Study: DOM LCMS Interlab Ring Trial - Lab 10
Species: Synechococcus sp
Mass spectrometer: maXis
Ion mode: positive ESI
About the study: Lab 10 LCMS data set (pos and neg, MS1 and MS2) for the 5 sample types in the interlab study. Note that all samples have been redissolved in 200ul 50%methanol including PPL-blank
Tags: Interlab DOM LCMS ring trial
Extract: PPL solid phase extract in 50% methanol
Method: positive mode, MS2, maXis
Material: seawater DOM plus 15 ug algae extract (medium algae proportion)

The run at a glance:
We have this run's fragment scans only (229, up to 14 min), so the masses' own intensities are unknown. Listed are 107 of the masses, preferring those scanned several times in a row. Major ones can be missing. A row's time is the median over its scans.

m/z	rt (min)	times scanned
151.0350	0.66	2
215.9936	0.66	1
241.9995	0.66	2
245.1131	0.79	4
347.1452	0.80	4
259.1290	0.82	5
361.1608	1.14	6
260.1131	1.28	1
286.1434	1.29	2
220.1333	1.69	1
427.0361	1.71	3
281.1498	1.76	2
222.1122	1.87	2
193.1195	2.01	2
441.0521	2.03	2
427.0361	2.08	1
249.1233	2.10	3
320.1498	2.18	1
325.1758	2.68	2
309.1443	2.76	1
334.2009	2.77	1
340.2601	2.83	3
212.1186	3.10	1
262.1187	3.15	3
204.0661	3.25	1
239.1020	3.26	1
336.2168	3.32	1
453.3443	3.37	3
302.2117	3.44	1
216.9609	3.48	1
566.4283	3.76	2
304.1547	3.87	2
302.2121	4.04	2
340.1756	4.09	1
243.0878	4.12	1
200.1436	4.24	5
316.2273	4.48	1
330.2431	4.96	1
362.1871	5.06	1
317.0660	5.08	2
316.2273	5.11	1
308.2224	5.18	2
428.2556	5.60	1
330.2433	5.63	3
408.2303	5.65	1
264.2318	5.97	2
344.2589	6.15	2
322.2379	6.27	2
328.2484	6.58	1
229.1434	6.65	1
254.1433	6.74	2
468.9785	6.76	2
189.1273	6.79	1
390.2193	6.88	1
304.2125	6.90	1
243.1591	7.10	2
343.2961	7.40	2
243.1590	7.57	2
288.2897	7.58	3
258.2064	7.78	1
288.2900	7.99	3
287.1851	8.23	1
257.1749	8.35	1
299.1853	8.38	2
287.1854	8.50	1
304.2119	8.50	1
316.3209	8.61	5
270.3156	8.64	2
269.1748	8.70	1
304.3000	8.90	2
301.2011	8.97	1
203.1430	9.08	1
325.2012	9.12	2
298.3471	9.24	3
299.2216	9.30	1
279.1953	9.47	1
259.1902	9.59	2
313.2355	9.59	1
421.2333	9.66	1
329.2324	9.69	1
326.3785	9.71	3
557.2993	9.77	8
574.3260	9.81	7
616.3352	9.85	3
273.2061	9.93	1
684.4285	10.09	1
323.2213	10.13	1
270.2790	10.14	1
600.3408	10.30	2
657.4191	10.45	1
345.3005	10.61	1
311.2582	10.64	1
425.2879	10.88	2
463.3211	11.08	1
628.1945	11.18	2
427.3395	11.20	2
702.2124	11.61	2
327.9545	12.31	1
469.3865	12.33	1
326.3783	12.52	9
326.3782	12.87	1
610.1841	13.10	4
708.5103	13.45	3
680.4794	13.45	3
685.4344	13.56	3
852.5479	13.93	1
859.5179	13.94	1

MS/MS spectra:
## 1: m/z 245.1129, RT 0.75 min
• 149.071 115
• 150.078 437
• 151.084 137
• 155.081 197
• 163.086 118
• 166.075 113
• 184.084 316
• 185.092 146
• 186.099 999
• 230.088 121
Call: [M+H]+ of C10H16N2O5, probably Palythine, COC1=C(NCC(=O)O)CC(O)(CO)CC1=N.
Peak formulas, by exact mass:
  149.071 C8H9N2O+
  150.078 C8H10N2O+•
  155.081 C7H11N2O2+ (C3H6O3 lost)
  163.086 C9H11N2O+
  184.084 C8H12N2O3+•
  185.092 C8H13N2O3+ (C2H4O2 lost)
  230.088 C9H14N2O5+•
Structure candidates for C10H16N2O5 [M+H]+, most likely first:
  Palythine, COC1=C(NCC(=O)O)CC(O)(CO)CC1=N 79%
  something else 21%

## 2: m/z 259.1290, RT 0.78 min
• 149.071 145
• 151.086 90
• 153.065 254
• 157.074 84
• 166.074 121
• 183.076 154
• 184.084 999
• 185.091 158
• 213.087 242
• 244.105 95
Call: C11H19N2O5+; most likely C11H18N2O5 as [M+H]+. No structure assigned.
Peak formulas, by exact mass:
  149.071 C8H9N2O+
  151.086 C8H11N2O+ (C3H8O4 lost)
  153.065 C7H9N2O2+ (C4H10O3 lost)
  166.074 C8H10N2O2+•
  183.076 C8H11N2O3+ (C3H8O2 lost)
  184.084 C8H12N2O3+•
  185.091 C8H13N2O3+ (C3H6O2 lost)
  213.087 C9H13N2O4+ (C2H6O lost)

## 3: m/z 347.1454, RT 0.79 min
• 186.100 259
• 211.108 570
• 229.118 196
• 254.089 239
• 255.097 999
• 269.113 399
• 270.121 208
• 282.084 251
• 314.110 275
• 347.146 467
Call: C14H23N2O8+; most likely C14H22N2O8 as [M+H]+. No structure assigned.
Peak formulas, by exact mass:
  211.108 C10H15N2O3+ (C4H8O5 lost)
  229.118 C10H17N2O4+ (C4H6O4 lost)
  254.089 C11H14N2O5+•
  255.097 C11H15N2O5+ (C3H8O3 lost)
  269.113 C12H17N2O5+ (C2H6O3 lost)
  270.121 C12H18N2O5+•
  282.084 C12H14N2O6+•
  314.110 C13H18N2O7+•
  347.146 C14H23N2O8+ (precursor)

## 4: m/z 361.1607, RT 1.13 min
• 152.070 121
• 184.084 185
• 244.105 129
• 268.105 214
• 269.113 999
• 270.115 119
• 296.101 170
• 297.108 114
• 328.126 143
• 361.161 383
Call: C15H25N2O8+; most likely C15H24N2O8 as [M+H]+. No structure assigned.
Peak formulas, by exact mass:
  152.070 C8H10NO2+
  184.084 C8H12N2O3+•
  244.105 C10H16N2O5+•
  268.105 C12H16N2O5+•
  269.113 C12H17N2O5+ (C3H8O3 lost)
  297.108 C13H17N2O6+
  328.126 C14H20N2O7+•
  361.161 C15H25N2O8+ (precursor)

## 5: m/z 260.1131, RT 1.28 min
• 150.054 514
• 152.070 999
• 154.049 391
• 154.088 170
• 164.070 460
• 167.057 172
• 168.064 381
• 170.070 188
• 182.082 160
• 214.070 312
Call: Tentatively COC(=O)CNC1=C(OC)C(=O)CC(O)(CO)C1 or a related isomer (C11H17NO6, [M+H]+).
Peak formulas, by exact mass:
  150.054 C8H8NO2+
  152.070 C8H10NO2+ (C3H8O4 lost)
  154.049 C7H8NO3+ (C4H10O3 lost)
  164.070 C9H10NO2+
  167.057 C8H9NO3+•
  168.064 C8H10NO3+ (C3H8O3 lost)
  214.070 C9H12NO5+ (C2H6O lost)
Structure candidates for C11H17NO6 [M+H]+, most likely first:
  COC(=O)CNC1=C(OC)C(=O)CC(O)(CO)C1 18%
  something else 82%

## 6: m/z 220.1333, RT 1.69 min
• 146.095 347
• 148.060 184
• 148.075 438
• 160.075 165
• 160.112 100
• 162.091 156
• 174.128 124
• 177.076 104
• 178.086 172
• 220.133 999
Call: Tentatively alminoprofen, C=C(C)CNc1ccc(C(C)C(=O)O)cc1 (C13H17NO2, [M+H]+).
Peak formulas, by exact mass:
  146.095 C10H12N+ (C3H6O2 lost)
  148.075 C9H10NO+ (C4H8O lost)
  160.075 C10H10NO+ (C3H8O lost)
  160.112 C11H14N+ (C2H4O2 lost)
  162.091 C10H12NO+ (C3H6O lost)
  178.086 C10H12NO2+ (C3H6 lost)
  220.133 C13H18NO2+ (precursor)
Structure candidates for C13H17NO2 [M+H]+, most likely first:
  alminoprofen, C=C(C)CNc1ccc(C(C)C(=O)O)cc1 50%
  something else 50%

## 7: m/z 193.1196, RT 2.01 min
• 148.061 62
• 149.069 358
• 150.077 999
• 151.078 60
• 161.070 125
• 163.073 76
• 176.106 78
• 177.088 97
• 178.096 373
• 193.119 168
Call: C8H13N6+; most likely C8H12N6 as [M+H]+. No structure assigned.
Peak formulas, by exact mass:
  148.061 C6H6N5+ (C2H7N lost)
  149.069 C6H7N5+•
  150.077 C6H8N5+ (C2H5N lost)
  163.073 C6H7N6+ (C2H6 lost)
  177.088 C7H9N6+ (CH4 lost)
  178.096 C7H10N6+•
  193.119 C8H13N6+ (precursor)

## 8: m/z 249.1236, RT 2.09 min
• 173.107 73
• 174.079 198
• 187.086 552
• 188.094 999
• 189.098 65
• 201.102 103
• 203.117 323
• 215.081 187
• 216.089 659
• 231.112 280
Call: C13H17N2O3+; most likely C13H16N2O3 as [M+H]+. No structure assigned.
Peak formulas, by exact mass:
  173.107 C11H13N2+ (C2H4O3 lost)
  187.086 C11H11N2O+ (C2H6O2 lost)
  188.094 C11H12N2O+•
  201.102 C12H13N2O+ (CH4O2 lost)
  203.117 C12H15N2O+ (CH2O2 lost)
  215.081 C12H11N2O2+
  216.089 C12H12N2O2+•
  231.112 C13H15N2O2+ (H2O lost)
Structure candidates for C13H16N2O3 [M+H]+, most likely first:
  Cc1c(CO)c2c(n1C)C(=O)C=C(N(C)C)C2=O 18%
  something else 82%

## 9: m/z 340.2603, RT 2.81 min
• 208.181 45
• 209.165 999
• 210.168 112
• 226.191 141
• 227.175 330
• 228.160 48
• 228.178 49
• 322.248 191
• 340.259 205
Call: Tentatively O=C1CCCCCNC(=O)CCCCCNC(=O)CCCCCN1 (C18H33N3O3, [M+H]+).
Peak formulas, by exact mass:
  208.181 C12H22N3+ (C6H12O3 lost)
  209.165 C12H21N2O+ (C6H13NO2 lost)
  226.191 C12H24N3O+ (C6H10O2 lost)
  227.175 C12H23N2O2+ (C6H11NO lost)
  322.248 C18H32N3O2+ (H2O lost)
  340.259 C18H34N3O3+ (precursor)
Structure candidates for C18H33N3O3 [M+H]+, most likely first:
  O=C1CCCCCNC(=O)CCCCCNC(=O)CCCCCN1 63%
  something else 37%

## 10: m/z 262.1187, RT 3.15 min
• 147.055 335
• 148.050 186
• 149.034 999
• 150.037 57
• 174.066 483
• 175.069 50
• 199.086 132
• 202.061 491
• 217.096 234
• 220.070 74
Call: [M+H]+, C13H15N3O3, N1C(=O)C(C)(C(C)C)N=C1c1ncccc1C(=O)O, Imazapyr [level 2].
Peak formulas, by exact mass:
  147.055 C8H7N2O+ (C5H9NO2 lost)
  148.050 C7H6N3O+ (C6H10O2 lost)
  149.034 C7H5N2O2+ (C6H11NO lost)
  174.066 C9H8N3O+ (C4H8O2 lost)
  199.086 C12H11N2O+ (CH5NO2 lost)
  202.061 C10H8N3O2+ (C3H8O lost)
  217.096 C12H13N2O2+ (CH3NO lost)
  220.070 C10H10N3O3+ (C3H6 lost)

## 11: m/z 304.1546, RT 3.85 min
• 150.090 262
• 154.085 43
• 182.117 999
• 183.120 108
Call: [M+H]+ of C17H21NO4, probably Cocaine, COC(=O)C1C(OC(=O)c2ccccc2)CC2CCC1N2C. Class: Benzene and substituted derivatives.
Peak formulas, by exact mass:
  150.090 C9H12NO+ (C8H10O3 lost)
  154.085 C8H12NO2+ (C9H10O2 lost)
  182.117 C10H16NO2+ (C7H6O2 lost)
Structure candidates for C17H21NO4 [M+H]+, most likely first:
  Cocaine, COC(=O)C1C(OC(=O)c2ccccc2)CC2CCC1N2C 80%
  COC(=O)C1(OC(=O)c2ccccc2)CC2CCC(C1)N2C 4%
  something else 16%

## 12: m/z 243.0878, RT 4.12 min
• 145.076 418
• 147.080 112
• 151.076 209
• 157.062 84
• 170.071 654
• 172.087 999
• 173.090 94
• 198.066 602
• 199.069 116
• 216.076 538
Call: lumichrome, C12H10N4O2, [M+H]+, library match (level 2). SMILES Cc1cc2nc3nc(O)nc(O)c3nc2cc1C.
Peak formulas, by exact mass:
  145.076 C9H9N2+ (C3H2N2O2 lost)
  170.071 C10H8N3+ (C2H3NO2 lost)
  172.087 C10H10N3+ (C2HNO2 lost)
  198.066 C11H8N3O+ (CH3NO lost)
  216.076 C11H10N3O2+ (HCN lost)

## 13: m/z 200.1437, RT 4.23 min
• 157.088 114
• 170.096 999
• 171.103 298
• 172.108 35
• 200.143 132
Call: C14H18N+; most likely C14H17N as [M+H]+. No structure assigned. Class: Quinolines and derivatives.
Peak formulas, by exact mass:
  157.088 C11H11N+•
  170.096 C12H12N+ (C2H6 lost)
  171.103 C12H13N+•
  200.143 C14H18N+ (precursor)

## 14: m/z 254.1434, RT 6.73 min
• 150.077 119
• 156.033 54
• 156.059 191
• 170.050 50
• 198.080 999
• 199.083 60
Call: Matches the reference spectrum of Irgarol. Formula C11H19N5S, ion [M+H]+, structure CSc1nc(NC2CC2)nc(NC(C)(C)C)n1. Belongs to Triazines.
Peak formulas, by exact mass:
  150.077 C6H8N5+ (C5H12S lost)
  156.059 C6H10N3S+ (C5H10N2 lost)
  198.080 C7H12N5S+ (C4H8 lost)

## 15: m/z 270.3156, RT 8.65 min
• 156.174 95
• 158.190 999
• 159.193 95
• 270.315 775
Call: [M]+ of C18H40N, probably Dimethyldioctylammonium, CCCCCCCC[N+](C)(C)CCCCCCCC. Class: Organonitrogen compounds.
Peak formulas, by exact mass:
  156.174 C10H22N+ (C8H18 lost)
  158.190 C10H24N+ (C8H16 lost)
  270.315 C18H40N+ (precursor)
Structure candidates for C18H40N [M]+, most likely first:
  Dimethyldioctylammonium, CCCCCCCC[N+](C)(C)CCCCCCCC 83%
  something else 17%

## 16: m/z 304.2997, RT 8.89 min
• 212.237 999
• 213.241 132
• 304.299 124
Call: [M]+ of C21H38N: Benzododecinium, CCCCCCCCCCCC[N+](C)(C)Cc1ccccc1, or an isomer much like it. Class: Benzene and substituted derivatives.
Peak formulas, by exact mass:
  212.237 C14H30N+ (C7H8 lost)
  304.299 C21H38N+ (precursor)

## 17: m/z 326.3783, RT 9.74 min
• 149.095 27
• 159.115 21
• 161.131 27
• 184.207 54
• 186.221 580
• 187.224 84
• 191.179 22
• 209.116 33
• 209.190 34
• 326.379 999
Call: Likely Didecyl-dimethylammonium, CCCCCCCCCC[N+](C)(C)CCCCCCCCCC or a close isomer (C22H48N, [M]+). Class: Organonitrogen compounds.
Peak formulas, by exact mass:
  186.221 C12H28N+ (C10H20 lost)
  326.379 C22H48N+ (precursor)
Structure candidates for C22H48N [M]+, most likely first:
  Didecyl-dimethylammonium, CCCCCCCCCC[N+](C)(C)CCCCCCCCCC 47%
  something else 53%

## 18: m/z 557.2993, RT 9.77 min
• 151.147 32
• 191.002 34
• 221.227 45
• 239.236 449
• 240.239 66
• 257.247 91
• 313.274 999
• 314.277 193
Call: A weak lead: SQMG 16:0, C25H48O11S, [M+H]+.
Peak formulas, by exact mass:
  221.227 C16H29+
  239.236 C16H31O+
  257.247 C16H33O2+
  313.274 C19H37O3+

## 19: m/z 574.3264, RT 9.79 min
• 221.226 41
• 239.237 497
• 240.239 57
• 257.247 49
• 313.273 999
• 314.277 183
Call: Elutes with scan 18, and the two masses fit one molecule, C25H48O11S, as [M+H]+ there and [M+NH4]+ here. A weak lead: SQMG 16:0, C25H48O11S, [M+NH4]+.
Peak formulas, by exact mass:
  221.226 C16H29+
  239.237 C16H31O+
  257.247 C16H33O2+
  313.273 C19H37O3+

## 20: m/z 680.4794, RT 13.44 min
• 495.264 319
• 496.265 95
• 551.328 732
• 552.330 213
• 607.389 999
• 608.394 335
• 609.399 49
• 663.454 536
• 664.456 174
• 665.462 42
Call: [M+NH4]+ of C42H63O4P, probably Tris(2,4-di-tert-butylphenyl)phosphate, CC(C)(C)c1ccc(OP(=O)(Oc2ccc(C(C)(C)C)cc2C(C)(C)C)Oc2ccc(C(C)(C)C)cc2C(C)(C)C)c(C(C)(C)C)c1.
Peak formulas, by exact mass:
  495.264 C30H40O4P+ (C12H27N lost)
  551.328 C34H48O4P+ (C8H19N lost)
  607.389 C38H56O4P+ (C4H11N lost)
  663.454 C42H64O4P+ (NH3 lost)
Structure candidates for C42H63O4P [M+NH4]+, most likely first:
  Tris(2,4-di-tert-butylphenyl)phosphate, CC(C)(C)c1ccc(OP(=O)(Oc2ccc(C(C)(C)C)cc2C(C)(C)C)Oc2ccc(C(C)(C)C)cc2C(C)(C)C)c(C(C)(C)C)c1 80%
  something else 20%

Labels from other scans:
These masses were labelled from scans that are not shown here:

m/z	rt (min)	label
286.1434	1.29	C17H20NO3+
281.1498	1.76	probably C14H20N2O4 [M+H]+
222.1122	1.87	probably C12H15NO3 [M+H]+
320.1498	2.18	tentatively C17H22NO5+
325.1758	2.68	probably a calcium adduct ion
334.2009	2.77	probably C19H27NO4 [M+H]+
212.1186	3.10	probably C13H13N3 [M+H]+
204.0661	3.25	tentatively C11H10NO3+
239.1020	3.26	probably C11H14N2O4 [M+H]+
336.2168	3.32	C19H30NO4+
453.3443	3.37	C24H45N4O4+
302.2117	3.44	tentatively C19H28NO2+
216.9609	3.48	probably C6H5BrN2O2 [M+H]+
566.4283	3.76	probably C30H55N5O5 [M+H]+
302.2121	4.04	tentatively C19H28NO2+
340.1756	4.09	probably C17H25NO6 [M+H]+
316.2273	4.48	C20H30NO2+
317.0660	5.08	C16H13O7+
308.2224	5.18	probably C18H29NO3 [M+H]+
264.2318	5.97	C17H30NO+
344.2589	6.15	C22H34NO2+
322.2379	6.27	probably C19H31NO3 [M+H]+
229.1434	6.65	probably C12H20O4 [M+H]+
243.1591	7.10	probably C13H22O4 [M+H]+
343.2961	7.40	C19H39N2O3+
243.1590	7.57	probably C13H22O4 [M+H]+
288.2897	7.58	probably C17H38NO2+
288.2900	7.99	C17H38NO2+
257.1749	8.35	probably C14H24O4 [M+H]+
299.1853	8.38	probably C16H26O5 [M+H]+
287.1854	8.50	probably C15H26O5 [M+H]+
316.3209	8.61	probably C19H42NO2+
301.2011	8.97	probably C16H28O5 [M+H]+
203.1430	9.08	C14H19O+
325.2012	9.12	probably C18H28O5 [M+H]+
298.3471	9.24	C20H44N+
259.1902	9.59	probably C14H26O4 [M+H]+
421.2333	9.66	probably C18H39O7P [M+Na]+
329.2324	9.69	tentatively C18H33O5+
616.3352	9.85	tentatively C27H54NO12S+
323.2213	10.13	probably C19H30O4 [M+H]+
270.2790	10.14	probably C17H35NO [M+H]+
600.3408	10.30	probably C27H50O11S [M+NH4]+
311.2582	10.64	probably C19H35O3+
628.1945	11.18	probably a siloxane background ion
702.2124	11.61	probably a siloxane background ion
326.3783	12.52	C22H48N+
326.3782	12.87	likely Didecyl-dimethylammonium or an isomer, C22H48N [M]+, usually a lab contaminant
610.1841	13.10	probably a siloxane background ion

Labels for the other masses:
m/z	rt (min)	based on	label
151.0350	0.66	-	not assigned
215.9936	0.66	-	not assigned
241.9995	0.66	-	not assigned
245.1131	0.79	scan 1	likely Palythine, C10H16N2O5 [M+H]+
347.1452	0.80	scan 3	probably C14H22N2O8 [M+H]+
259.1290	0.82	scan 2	probably C11H18N2O5 [M+H]+
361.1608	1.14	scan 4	probably C15H24N2O8 [M+H]+
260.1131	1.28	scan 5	tentatively COC(=O)CNC1=C(OC)C(=O)CC(O)(CO)C1 or an isomer, C11H17NO6 [M+H]+
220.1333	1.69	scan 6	tentatively alminoprofen, C13H17NO2 [M+H]+
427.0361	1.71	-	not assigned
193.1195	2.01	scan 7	probably C8H12N6 [M+H]+
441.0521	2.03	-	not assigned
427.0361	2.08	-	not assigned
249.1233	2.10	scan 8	probably C13H16N2O3 [M+H]+
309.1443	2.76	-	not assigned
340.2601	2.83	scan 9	tentatively O=C1CCCCCNC(=O)CCCCCNC(=O)CCCCCN1, C18H33N3O3 [M+H]+, usually a lab contaminant
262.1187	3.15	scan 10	putatively Imazapyr, C13H15N3O3 [M+H]+
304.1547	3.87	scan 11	likely Cocaine, C17H21NO4 [M+H]+
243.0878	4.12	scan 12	putatively lumichrome, C12H10N4O2 [M+H]+
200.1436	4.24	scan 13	probably C14H17N [M+H]+
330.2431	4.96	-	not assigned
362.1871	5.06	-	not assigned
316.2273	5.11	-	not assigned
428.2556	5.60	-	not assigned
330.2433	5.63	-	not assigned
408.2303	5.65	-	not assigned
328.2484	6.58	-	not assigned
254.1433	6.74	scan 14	putatively Irgarol, C11H19N5S [M+H]+
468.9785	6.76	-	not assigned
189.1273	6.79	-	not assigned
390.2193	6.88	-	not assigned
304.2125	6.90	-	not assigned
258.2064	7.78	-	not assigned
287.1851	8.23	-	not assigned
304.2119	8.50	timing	probably [M+NH4]+ of the molecule that gives 287.1854 (C15H26O5)
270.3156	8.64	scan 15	likely Dimethyldioctylammonium, C18H40N [M]+, usually a lab contaminant
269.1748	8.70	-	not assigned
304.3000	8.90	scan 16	Benzododecinium or an isomer, C21H38N [M]+, usually a lab contaminant
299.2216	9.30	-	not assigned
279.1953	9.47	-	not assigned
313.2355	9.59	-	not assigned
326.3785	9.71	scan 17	likely Didecyl-dimethylammonium or an isomer, C22H48N [M]+, usually a lab contaminant
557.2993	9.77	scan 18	tentatively SQMG 16:0, C25H48O11S [M+H]+
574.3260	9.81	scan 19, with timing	probably [M+NH4]+ of the molecule that gives 557.2993 (tentatively SQMG 16:0)
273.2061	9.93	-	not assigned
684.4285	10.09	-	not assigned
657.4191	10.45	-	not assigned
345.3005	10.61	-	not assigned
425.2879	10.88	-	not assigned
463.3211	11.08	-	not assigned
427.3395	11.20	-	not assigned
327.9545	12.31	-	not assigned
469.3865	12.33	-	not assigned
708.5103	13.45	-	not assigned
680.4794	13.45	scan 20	likely Tris(2,4-di-tert-butylphenyl)phosphate, C42H63O4P [M+NH4]+, usually a lab contaminant
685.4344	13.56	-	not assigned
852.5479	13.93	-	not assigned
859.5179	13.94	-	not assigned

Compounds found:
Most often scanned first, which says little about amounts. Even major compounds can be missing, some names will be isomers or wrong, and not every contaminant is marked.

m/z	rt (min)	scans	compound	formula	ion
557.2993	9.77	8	tentatively SQMG 16:0	C25H48O11S	[M+H]+
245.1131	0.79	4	likely Palythine	C10H16N2O5	[M+H]+
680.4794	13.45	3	likely Tris(2,4-di-tert-butylphenyl)phosphate, usually a lab contaminant	C42H63O4P	[M+NH4]+
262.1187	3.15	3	putatively Imazapyr	C13H15N3O3	[M+H]+
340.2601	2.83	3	tentatively O=C1CCCCCNC(=O)CCCCCNC(=O)CCCCCN1, usually a lab contaminant	C18H33N3O3	[M+H]+
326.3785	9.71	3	likely Didecyl-dimethylammonium or an isomer, usually a lab contaminant	C22H48N	[M]+
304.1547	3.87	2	likely Cocaine	C17H21NO4	[M+H]+
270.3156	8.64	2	likely Dimethyldioctylammonium, usually a lab contaminant	C18H40N	[M]+
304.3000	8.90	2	Benzododecinium or an isomer, usually a lab contaminant	C21H38N	[M]+
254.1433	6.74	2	putatively Irgarol	C11H19N5S	[M+H]+
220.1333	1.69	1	tentatively alminoprofen	C13H17NO2	[M+H]+
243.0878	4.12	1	putatively lumichrome	C12H10N4O2	[M+H]+
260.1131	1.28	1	tentatively COC(=O)CNC1=C(OC)C(=O)CC(O)(CO)C1 or an isomer	C11H17NO6	[M+H]+